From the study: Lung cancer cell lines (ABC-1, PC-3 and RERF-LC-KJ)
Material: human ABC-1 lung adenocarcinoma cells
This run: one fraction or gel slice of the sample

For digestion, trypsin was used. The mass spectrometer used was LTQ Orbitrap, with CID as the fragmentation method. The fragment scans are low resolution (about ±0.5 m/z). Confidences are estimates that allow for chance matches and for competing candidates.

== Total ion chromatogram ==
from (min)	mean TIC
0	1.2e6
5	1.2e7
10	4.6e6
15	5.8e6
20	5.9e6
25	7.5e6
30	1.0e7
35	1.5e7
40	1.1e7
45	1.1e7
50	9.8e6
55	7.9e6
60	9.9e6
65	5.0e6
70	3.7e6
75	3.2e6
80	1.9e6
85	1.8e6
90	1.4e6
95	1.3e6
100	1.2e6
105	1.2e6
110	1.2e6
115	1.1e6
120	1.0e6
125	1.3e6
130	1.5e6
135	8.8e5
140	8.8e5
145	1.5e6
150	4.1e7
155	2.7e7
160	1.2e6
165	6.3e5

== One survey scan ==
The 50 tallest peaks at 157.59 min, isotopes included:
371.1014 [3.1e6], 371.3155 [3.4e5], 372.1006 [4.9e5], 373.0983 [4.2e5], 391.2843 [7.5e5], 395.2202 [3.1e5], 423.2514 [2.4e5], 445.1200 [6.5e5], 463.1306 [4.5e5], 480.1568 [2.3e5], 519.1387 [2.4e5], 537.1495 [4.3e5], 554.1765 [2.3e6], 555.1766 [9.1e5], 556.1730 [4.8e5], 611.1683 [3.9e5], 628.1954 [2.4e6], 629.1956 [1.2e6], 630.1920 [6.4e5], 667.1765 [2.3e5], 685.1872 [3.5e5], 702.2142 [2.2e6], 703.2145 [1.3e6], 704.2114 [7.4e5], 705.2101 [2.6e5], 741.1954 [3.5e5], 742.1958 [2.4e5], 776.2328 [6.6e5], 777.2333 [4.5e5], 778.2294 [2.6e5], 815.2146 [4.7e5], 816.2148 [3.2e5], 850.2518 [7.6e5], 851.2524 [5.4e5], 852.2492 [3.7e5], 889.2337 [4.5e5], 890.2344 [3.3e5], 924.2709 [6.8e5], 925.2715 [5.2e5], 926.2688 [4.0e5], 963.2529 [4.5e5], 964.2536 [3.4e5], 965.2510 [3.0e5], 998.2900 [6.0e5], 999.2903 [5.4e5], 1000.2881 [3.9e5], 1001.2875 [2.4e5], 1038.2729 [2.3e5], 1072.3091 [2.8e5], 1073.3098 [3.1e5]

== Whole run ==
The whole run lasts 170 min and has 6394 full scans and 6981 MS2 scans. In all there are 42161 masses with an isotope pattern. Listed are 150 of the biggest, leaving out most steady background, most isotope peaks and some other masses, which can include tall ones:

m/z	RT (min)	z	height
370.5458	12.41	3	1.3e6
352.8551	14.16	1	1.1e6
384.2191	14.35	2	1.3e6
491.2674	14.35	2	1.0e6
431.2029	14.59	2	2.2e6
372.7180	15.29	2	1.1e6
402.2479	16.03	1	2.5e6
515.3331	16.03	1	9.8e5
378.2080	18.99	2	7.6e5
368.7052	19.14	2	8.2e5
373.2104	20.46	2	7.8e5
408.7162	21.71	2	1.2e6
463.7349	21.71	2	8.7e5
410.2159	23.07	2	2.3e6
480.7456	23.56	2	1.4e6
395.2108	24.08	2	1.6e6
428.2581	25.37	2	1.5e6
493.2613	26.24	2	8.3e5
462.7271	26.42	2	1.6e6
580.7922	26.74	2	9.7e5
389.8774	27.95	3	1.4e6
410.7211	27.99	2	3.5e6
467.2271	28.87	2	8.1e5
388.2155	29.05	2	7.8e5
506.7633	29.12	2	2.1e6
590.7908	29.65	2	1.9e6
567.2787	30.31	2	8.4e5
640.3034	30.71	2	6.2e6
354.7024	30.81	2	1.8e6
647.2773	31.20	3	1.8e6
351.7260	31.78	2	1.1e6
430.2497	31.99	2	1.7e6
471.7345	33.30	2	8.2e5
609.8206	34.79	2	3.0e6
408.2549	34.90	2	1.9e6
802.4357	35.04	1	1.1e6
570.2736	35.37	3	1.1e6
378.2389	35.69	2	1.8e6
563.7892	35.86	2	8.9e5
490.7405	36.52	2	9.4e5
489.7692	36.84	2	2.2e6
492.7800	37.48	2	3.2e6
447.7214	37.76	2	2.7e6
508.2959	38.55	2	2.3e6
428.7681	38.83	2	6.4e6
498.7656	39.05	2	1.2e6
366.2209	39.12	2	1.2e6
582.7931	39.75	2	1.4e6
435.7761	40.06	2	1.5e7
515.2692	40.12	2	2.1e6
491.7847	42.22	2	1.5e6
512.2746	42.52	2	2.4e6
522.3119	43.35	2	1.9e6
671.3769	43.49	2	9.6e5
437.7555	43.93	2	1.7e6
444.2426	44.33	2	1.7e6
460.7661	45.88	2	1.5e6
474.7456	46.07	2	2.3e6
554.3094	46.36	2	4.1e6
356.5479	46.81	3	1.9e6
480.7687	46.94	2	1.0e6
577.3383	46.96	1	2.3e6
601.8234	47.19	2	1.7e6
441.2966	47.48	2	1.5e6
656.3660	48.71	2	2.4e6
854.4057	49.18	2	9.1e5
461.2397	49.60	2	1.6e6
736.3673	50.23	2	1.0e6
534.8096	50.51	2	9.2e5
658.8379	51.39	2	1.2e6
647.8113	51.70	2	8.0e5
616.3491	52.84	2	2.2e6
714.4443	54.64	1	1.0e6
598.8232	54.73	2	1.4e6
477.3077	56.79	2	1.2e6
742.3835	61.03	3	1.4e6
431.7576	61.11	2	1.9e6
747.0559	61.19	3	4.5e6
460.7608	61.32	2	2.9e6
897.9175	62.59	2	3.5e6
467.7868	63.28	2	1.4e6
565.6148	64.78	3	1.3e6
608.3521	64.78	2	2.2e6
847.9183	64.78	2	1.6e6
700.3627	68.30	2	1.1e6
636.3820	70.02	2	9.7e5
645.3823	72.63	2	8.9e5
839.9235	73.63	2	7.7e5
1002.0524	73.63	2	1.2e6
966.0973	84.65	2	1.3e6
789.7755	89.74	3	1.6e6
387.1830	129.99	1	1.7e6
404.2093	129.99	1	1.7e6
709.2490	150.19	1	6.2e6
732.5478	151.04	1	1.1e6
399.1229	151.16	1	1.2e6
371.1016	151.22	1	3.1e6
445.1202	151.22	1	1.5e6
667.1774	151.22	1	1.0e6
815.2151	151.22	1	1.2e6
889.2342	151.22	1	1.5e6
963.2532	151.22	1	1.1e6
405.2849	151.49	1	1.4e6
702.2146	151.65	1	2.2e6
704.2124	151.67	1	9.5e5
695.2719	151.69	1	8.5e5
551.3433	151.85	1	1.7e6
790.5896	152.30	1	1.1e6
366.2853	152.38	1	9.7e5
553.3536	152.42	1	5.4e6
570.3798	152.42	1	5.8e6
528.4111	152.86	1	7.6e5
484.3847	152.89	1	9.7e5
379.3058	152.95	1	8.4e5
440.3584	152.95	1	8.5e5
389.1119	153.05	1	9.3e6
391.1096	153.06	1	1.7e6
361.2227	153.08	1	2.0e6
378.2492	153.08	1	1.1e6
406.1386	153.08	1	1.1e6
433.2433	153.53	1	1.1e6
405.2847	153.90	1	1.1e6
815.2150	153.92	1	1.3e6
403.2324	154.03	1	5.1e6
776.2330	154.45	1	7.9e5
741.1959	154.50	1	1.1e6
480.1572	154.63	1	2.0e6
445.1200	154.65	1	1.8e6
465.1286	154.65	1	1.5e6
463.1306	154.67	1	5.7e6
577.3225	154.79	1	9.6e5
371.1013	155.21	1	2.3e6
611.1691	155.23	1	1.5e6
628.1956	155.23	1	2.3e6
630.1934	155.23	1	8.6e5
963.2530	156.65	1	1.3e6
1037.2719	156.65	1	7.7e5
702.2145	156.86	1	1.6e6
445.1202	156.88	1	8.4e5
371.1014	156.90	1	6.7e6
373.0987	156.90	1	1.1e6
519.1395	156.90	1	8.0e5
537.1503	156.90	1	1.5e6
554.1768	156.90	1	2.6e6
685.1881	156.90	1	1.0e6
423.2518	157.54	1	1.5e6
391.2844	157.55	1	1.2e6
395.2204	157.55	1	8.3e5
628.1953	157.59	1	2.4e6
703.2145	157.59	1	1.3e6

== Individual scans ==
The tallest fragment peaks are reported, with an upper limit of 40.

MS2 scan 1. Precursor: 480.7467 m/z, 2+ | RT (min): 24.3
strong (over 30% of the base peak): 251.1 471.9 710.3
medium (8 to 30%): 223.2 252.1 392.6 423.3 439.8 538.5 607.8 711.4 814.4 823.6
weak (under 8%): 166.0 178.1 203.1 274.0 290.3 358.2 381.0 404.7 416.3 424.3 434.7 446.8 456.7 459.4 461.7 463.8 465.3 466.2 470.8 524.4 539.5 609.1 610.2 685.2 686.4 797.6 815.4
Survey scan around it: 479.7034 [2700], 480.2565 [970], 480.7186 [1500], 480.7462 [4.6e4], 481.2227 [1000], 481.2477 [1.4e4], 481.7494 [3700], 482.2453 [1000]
Candidate: HLTGEFEK
Confidence: 99%
Annotated peaks: 471.9 (parent-H2O²⁺), 710.3 (y6), 251.1 (b2), 823.6 (y7), 711.4 (y6 iso1), 223.2 (a2), 814.4 (b7), 423.3 (y3), 538.5 (b5), 685.2 (b6), 424.3 (y3 iso1)

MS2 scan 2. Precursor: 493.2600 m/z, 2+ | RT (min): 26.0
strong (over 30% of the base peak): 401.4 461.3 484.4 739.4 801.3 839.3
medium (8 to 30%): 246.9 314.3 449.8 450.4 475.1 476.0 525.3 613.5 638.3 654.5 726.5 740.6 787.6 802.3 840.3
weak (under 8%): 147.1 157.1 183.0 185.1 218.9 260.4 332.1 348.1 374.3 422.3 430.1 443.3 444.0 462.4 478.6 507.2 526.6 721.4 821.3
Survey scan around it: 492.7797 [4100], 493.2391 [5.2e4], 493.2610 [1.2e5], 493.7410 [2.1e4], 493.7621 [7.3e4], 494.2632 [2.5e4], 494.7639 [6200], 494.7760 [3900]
Candidate: SPFEQHIK
Confidence: 98%
Annotated peaks: 484.4 (parent-H2O²⁺), 401.4 (y6²⁺), 839.3 (b7), 461.3 (b4), 801.3 (y6), 449.8 (y7²⁺), 654.5 (y5), 525.3 (y4), 726.5 (b6), 802.3 (y6 iso1), 840.3 (b7 iso1), 314.3 (b3-H2O), 260.4 (y2), 157.1 (a2), 332.1 (b3), 147.1 (y1), 185.1 (b2), 443.3 (b4-H2O), 462.4 (b4 iso1)

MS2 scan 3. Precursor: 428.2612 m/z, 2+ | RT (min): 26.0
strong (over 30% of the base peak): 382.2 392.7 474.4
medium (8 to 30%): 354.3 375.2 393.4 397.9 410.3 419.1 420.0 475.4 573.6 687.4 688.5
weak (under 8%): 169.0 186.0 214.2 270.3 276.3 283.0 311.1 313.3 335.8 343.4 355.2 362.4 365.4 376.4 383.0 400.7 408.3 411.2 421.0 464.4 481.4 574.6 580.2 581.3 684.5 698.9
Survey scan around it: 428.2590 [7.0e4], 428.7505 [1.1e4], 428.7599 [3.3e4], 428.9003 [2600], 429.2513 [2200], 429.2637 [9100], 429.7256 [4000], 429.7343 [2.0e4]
Candidate: APNVVVTR
Confidence: 99%
Annotated peaks: 474.4 (y4), 392.7 (y7²⁺), 382.2 (b4), 375.2 (y3), 354.3 (a4), 687.4 (y6), 475.4 (y4 iso1), 573.6 (y5), 688.5 (y6 iso1), 419.1 (parent-H2O²⁺), 276.3 (y2), 283.0 (b3), 383.0 (b4 iso1), 169.0 (b2), 481.4 (b5), 376.4 (y3 iso1), 580.2 (b6), 574.6 (y5 iso1), 464.4 (b5-NH3)

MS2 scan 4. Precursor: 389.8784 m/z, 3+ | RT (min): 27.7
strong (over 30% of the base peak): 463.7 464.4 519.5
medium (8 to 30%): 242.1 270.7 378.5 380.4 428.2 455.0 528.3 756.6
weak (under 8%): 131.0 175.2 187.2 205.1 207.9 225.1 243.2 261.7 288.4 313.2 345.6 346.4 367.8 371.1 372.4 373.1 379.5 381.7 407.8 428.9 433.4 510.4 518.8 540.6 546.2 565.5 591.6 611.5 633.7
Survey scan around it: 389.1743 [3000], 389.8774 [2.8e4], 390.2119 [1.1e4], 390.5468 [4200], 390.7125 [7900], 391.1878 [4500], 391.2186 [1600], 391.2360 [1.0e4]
Candidate: LQAVTDDHIR
Confidence: 99%
Annotated peaks: 463.7 (y8²⁺), 378.5 (y6²⁺), 270.7 (y4²⁺), 428.2 (y7²⁺), 242.1 (b2), 756.6 (y6), 528.3 (y9²⁺), 455.0 (y8-H2O²⁺), 372.4 (b7²⁺), 313.2 (b3), 175.2 (y1), 288.4 (y2)

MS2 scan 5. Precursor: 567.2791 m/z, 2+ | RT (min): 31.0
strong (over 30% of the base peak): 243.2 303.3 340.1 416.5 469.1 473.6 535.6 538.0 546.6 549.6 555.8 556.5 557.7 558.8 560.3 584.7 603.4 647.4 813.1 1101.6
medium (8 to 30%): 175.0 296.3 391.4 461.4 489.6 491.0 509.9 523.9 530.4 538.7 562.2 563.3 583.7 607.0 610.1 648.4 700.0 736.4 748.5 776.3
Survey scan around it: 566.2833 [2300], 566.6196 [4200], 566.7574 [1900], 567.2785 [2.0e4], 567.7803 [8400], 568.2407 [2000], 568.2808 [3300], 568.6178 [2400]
Candidate: EDLESSGLQR
Confidence: 99%
Annotated peaks: 647.4 (y6), 473.6 (y4), 560.3 (y5), 340.1 (b3-H2O), 416.5 (y3), 303.3 (y2), 469.1 (b4-H2O), 175.0 (y1), 648.4 (y6 iso1), 776.3 (y7)

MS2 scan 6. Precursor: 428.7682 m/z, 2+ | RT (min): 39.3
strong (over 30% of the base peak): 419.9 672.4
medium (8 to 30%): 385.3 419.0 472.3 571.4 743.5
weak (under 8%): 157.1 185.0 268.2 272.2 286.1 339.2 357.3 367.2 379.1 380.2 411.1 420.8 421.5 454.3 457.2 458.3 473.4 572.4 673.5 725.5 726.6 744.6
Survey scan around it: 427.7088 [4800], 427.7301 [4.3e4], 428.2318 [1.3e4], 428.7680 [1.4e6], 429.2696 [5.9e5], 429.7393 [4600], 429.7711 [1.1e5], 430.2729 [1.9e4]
Candidate: VTIASLPR
Confidence: 70%
Annotated peaks: 419.9 (parent-H2O²⁺), 472.3 (y4), 385.3 (y3 or b4), 286.1 (a3), 272.2 (y2), 473.4 (y4 iso1), 357.3 (a4), 157.1 (y1-H2O)

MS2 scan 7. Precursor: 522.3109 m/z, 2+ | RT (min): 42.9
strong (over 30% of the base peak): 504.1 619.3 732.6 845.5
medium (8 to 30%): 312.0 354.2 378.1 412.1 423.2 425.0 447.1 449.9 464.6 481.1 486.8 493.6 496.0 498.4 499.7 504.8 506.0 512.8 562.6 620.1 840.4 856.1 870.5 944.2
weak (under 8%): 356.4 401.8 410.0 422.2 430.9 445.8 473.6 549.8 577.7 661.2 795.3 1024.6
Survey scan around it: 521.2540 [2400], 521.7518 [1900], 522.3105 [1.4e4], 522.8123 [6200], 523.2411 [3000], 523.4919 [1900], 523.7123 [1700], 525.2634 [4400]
Candidate: VVLIGDSGVGK
Confidence: 99%
Annotated peaks: 619.3 (y7), 845.5 (y9), 732.6 (y8), 840.4 (b9), 423.2 (y9²⁺), 425.0 (b4), 447.1 (y5), 312.0 (b3)

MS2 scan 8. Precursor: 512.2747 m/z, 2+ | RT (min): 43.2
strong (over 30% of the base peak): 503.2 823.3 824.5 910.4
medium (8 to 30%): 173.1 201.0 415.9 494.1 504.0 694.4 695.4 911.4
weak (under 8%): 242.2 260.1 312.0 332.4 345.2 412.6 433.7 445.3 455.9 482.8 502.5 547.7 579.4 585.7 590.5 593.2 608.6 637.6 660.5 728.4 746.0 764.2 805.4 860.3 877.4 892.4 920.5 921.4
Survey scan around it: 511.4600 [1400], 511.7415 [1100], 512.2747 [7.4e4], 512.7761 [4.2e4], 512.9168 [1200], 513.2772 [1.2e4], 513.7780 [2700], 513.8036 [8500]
Candidate: LSEDYGVLK
Confidence: 99%
Annotated peaks: 823.3 (y7), 910.4 (y8), 503.2 (parent-H2O²⁺), 824.5 (y7 iso1), 201.0 (b2), 694.4 (y6), 173.1 (a2), 911.4 (y8 iso1), 877.4 (b8), 579.4 (y5), 764.2 (b7), 805.4 (y7-H2O), 312.0 (b3-H2O), 445.3 (b4), 892.4 (y8-H2O), 260.1 (y2), 242.2 (y2-H2O), 455.9 (y8²⁺)

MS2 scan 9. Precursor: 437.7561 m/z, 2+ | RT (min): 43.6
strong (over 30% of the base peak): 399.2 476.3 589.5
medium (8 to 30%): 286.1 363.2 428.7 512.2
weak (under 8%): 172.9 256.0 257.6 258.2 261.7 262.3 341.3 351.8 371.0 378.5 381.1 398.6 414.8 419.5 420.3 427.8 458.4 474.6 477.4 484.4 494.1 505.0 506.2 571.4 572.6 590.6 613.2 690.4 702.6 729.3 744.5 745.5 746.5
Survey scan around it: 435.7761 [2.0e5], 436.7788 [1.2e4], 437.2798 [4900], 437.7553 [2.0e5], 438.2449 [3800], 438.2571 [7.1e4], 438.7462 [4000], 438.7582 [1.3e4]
Candidate: DGLILTSR
Confidence: 99%
Annotated peaks: 476.3 (y4), 589.5 (y5), 399.2 (b4), 286.1 (b3), 363.2 (y3), 512.2 (b5), 428.7 (parent-H2O²⁺), 262.3 (y2), 258.2 (a3), 381.1 (b4-H2O), 477.4 (y4 iso1), 702.6 (y6), 590.6 (y5 iso1)

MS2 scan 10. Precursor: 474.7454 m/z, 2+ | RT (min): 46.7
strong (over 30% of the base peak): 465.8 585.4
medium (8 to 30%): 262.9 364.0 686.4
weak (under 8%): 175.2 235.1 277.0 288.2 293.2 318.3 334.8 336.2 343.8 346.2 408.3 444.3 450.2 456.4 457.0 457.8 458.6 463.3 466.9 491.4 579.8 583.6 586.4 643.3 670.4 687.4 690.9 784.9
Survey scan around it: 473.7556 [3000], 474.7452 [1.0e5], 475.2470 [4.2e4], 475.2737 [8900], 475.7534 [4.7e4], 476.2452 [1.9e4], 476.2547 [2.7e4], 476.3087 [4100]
Candidate: DFTPAELR
Confidence: 90%
Annotated peaks: 465.8 (parent-H2O²⁺), 585.4 (y5), 686.4 (y6), 364.0 (b3), 262.9 (b2), 235.1 (a2), 343.8 (y6²⁺), 334.8 (y6-H2O²⁺), 293.2 (y5²⁺), 586.4 (y5 iso1), 687.4 (y6 iso1)

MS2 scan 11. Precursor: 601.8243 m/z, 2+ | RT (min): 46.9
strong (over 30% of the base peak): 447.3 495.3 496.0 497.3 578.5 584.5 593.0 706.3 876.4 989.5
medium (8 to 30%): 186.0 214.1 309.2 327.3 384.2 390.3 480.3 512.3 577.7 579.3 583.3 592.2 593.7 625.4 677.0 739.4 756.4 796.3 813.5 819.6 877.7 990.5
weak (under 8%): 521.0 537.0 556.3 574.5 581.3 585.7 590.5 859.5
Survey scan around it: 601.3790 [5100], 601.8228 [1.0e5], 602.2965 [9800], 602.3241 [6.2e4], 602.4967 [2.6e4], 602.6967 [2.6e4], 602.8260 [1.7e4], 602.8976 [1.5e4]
Candidate: NVIGLQMGTNR
Confidence: 99%
Annotated peaks: 495.3 (y9²⁺), 876.4 (y8), 989.5 (y9), 578.5 (y5), 447.3 (y4), 706.3 (y6), 593.0 (parent-H2O²⁺), 497.3 (b5), 327.3 (b3), 756.4 (b7), 390.3 (y3), 819.6 (y7), 990.5 (y9 iso1), 214.1 (b2), 480.3 (b5-NH3), 384.2 (b4), 186.0 (a2), 625.4 (b6), 579.3 (y5 iso1), 739.4 (b7-NH3), 309.2 (b3-H2O), 813.5 (b8), 859.5 (y8-NH3)

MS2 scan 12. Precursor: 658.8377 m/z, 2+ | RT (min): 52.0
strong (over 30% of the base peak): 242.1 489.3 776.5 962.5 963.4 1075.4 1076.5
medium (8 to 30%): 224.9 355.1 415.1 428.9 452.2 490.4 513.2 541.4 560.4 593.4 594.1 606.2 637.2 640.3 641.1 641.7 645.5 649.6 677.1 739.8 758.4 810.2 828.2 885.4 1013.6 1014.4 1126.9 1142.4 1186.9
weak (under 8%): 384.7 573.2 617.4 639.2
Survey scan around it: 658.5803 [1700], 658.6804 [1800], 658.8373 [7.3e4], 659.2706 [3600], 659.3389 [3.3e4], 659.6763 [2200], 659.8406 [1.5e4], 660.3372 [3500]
Candidate: LQIWDTAGQER
Confidence: 65%
Other possibilities: LQLWDTAGQER [35%]
Annotated peaks for the leading candidate: 962.5 (y8), 1075.4 (y9), 776.5 (y7), 242.1 (b2), 1076.5 (y9 iso1), 489.3 (y4), 963.4 (y8 iso1), 828.2 (b7), 355.1 (b3), 1142.4 (b10), 560.4 (y5), 541.4 (b4), 649.6 (parent-H2O²⁺), 593.4 (y10-H2O²⁺), 224.9 (b2-NH3), 490.4 (y4 iso1), 758.4 (y7-H2O), 885.4 (b8), 415.1 (y3-NH3), 810.2 (b7-H2O), 1013.6 (b9), 513.2 (a4), 639.2 (b5-NH3)

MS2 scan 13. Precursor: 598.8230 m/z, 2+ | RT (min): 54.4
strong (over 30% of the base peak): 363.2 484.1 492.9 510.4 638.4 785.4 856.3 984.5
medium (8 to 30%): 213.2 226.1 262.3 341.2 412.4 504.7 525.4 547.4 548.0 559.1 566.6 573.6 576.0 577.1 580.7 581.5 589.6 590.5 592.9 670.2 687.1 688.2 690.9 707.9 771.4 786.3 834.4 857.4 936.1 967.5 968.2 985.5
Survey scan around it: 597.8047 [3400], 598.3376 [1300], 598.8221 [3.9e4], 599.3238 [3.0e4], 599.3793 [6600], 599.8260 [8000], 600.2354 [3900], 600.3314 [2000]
Candidate: LVQAFQFTDK
Confidence: 99%
Annotated peaks: 984.5 (y8), 492.9 (y8²⁺), 856.3 (y7), 785.4 (y6), 510.4 (y4), 638.4 (y5), 363.2 (y3), 985.5 (y8 iso1), 857.4 (y7 iso1), 341.2 (b3), 213.2 (b2), 834.4 (b7), 967.5 (y8-NH3), 786.3 (y6 iso1), 412.4 (b4), 262.3 (y2), 670.2 (b6-NH3)

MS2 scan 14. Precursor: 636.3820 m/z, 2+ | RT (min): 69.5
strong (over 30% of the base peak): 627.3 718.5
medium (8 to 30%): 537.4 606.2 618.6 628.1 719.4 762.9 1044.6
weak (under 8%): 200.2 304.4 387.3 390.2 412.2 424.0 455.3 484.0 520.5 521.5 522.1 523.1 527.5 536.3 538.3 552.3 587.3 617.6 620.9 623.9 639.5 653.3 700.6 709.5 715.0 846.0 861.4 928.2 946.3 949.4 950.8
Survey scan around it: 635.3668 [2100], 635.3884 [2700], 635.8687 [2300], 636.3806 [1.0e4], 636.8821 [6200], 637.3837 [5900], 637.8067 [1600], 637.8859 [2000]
Candidate: QVVNIPSFIVR
Confidence: 90%
Annotated peaks: 627.3 (parent-H2O²⁺), 718.5 (y6), 537.4 (b5-NH3), 719.4 (y6 iso1), 1044.6 (y9), 536.3 (b5-H2O), 200.2 (a2), 387.3 (y3), 538.3 (b5-NH3 iso1)

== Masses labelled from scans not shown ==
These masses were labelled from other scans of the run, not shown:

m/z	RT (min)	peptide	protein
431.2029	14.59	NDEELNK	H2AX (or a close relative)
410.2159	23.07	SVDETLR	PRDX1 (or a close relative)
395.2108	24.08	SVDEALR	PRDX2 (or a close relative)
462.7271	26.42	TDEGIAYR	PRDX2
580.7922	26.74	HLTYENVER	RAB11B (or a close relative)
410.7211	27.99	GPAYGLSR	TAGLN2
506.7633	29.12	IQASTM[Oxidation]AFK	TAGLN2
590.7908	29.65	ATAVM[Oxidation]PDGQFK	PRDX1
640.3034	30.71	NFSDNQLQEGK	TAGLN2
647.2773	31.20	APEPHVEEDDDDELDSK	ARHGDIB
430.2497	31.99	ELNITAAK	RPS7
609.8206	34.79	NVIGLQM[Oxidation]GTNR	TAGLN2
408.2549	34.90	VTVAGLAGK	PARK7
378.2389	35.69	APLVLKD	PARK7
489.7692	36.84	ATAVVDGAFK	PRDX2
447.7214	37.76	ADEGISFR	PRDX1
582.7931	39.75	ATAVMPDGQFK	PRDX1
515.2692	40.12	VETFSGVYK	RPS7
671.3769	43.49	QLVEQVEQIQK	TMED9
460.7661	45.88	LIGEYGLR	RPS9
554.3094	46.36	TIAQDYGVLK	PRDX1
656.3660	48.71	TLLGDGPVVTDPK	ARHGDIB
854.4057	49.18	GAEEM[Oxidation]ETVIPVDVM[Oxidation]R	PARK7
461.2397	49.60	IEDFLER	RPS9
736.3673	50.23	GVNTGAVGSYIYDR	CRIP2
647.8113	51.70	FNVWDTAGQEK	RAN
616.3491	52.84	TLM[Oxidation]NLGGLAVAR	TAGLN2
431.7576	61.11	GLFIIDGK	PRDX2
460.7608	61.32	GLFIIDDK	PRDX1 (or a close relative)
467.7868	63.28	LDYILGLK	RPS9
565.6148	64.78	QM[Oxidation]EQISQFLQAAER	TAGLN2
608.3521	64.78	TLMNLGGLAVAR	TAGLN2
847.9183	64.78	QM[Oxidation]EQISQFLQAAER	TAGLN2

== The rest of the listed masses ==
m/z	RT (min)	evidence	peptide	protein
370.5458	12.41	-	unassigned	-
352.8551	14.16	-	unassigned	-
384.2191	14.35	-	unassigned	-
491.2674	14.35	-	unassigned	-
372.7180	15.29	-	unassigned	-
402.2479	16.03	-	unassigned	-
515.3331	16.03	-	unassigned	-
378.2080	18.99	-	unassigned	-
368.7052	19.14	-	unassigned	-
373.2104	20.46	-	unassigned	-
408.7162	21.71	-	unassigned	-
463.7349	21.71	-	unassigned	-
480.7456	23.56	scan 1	HLTGEFEK	RAN
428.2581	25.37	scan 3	APNVVVTR	ARHGDIB
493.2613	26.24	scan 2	SPFEQHIK	FAM3C
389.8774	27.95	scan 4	LQAVTDDHIR	BLVRB
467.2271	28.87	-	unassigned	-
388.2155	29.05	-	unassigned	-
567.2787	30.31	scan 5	EDLESSGLQR	JPT1
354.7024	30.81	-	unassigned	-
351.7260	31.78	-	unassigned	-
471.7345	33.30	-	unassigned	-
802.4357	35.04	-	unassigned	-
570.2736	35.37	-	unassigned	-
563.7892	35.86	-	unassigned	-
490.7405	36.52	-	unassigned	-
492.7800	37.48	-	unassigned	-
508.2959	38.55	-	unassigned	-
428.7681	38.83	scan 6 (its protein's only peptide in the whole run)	VTIASLPR (uncertain)	IRAG2, if the peptide is right (rests on one peptide)
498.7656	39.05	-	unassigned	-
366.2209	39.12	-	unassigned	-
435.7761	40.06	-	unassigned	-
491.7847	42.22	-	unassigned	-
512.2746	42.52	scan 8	LSEDYGVLK	PRDX2
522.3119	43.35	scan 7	VVLIGDSGVGK	RAB11B (or a close relative)
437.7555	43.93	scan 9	DGLILTSR	PARK7
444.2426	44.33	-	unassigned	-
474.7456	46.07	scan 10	DFTPAELR	PGRMC1
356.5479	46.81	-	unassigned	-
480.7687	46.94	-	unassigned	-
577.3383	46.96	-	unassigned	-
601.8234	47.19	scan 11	NVIGLQMGTNR	TAGLN2
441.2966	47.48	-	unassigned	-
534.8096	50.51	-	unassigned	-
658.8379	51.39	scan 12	LQIWDTAGQER (I or L uncertain)	RAB1A (or a close relative)
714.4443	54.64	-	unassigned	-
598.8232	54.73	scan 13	LVQAFQFTDK	PRDX1
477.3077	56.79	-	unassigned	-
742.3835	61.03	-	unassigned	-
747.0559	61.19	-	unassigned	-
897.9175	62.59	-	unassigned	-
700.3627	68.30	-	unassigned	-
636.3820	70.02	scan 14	QVVNIPSFIVR	RPS9
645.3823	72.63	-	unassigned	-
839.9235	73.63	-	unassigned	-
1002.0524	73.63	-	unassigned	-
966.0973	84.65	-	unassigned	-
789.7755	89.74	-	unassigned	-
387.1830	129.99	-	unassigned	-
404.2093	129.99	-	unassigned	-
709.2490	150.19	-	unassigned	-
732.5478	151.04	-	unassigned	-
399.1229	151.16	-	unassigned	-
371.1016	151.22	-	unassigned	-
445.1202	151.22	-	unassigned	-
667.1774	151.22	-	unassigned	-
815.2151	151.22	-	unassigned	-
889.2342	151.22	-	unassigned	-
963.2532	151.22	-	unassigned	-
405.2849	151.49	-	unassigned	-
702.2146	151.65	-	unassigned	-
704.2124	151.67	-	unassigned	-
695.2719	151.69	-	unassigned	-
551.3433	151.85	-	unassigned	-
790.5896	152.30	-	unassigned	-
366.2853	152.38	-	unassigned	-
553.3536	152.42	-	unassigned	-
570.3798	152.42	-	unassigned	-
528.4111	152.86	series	probably a PEG-type polymer or detergent, in a series with steps of C2H4O	-
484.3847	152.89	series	probably a PEG-type polymer or detergent, in a series with steps of C2H4O	-
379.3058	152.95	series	probably a PEG-type polymer or detergent, in a series with steps of C2H4O	-
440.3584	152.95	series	probably a PEG-type polymer or detergent, in a series with steps of C2H4O	-
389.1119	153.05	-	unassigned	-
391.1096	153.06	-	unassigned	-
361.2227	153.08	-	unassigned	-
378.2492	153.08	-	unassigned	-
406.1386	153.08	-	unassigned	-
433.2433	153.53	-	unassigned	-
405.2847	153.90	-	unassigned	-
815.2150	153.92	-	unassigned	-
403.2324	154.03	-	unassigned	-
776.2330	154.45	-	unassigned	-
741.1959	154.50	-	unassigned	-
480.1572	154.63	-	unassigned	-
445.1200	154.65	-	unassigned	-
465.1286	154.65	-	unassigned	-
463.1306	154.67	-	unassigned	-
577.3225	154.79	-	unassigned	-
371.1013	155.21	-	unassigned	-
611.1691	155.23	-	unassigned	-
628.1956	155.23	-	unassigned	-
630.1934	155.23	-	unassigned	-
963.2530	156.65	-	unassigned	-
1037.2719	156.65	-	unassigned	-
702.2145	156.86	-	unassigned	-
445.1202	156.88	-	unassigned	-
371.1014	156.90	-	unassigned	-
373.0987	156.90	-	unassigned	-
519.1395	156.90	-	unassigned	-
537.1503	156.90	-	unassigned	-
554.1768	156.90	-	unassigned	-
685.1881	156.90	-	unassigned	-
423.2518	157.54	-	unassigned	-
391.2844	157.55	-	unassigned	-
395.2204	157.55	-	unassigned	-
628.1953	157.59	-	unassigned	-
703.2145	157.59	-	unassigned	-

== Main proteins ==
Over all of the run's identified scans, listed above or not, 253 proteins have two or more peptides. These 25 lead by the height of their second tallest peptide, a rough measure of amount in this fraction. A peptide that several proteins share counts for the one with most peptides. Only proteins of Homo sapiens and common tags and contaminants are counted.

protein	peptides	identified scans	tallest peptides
Peroxiredoxin-1 (PRDX1, Q06830)	12	49	6.3e6 4.1e6 2.9e6
Histone H2AX (H2AX, P16104)	5	12	5.0e6 3.6e6 2.2e6
Transgelin-2 (TAGLN2, P37802)	15	87	6.2e6 3.5e6 3.0e6
Peroxiredoxin-2 (PRDX2, P32119)	7	21	2.4e6 2.2e6 1.9e6
Parkinson disease protein 7 (PARK7, Q99497)	11	29	1.9e6 1.8e6 1.7e6
Rho GDP-dissociation inhibitor 2 (ARHGDIB, P52566)	9	28	2.4e6 1.8e6 1.5e6
Trypsin (P00761, Sus scrofa), a common contaminant	7	20	1.0e7 1.7e6 1.1e6
Small ribosomal subunit protein eS7 (RPS7, P62081)	8	12	2.1e6 1.7e6 6.9e5
Small ribosomal subunit protein uS4 (RPS9, P46781)	9	18	1.6e6 1.6e6 1.5e6
Ubiquitin-ribosomal protein eL40 fusion protein (UBA52, P62987) (or a close relative)	4	6	2.4e6 1.5e6 2.5e5
GTP-binding nuclear protein Ran (RAN, P62826)	6	12	1.5e6 1.4e6 1.1e6
Ras-related protein Rab-1A (RAB1A, P62820)	14	33	3.0e6 1.2e6 8.4e5
Ras-related protein Rab-11B (RAB11B, Q15907)	10	20	1.9e6 9.7e5 7.3e5
Large ribosomal subunit protein eL18 (RPL18, Q07020)	6	11	1.0e6 7.0e5 7.0e5
UMP-CMP kinase (CMPK1, P30085)	11	17	5.5e5 5.5e5 4.8e5
Acyl-protein thioesterase 1 (LYPLA1, O75608)	2	3	6.6e5 5.5e5
Small ribosomal subunit protein uS7 (RPS5, P46782)	6	9	1.0e6 5.3e5 2.6e5
Membrane-associated progesterone receptor component 1 (PGRMC1, O00264)	7	16	2.3e6 4.8e5 4.3e5
Protein FAM3C (FAM3C, Q92520)	10	19	8.3e5 4.7e5 4.5e5
Thioredoxin-dependent peroxide reductase, mitochondrial (PRDX3, P30048)	8	11	7.0e5 4.7e5 3.5e5
Translationally-controlled tumor protein (TPT1, P13693)	3	8	6.7e5 4.5e5 4.3e4
Ras-related protein Rab-7a (RAB7A, P51149)	9	15	7.5e5 4.3e5 3.9e5
Histone H2B type 1-D (H2BC5, P58876) (or a close relative)	5	9	5.8e5 4.2e5 2.0e5
Large ribosomal subunit protein uL6 (RPL9, P32969)	5	8	6.7e5 4.1e5 1.8e5
ATP synthase peripheral stalk subunit OSCP, mitochondrial (ATP5PO, P48047)	7	10	4.3e5 4.0e5 3.0e5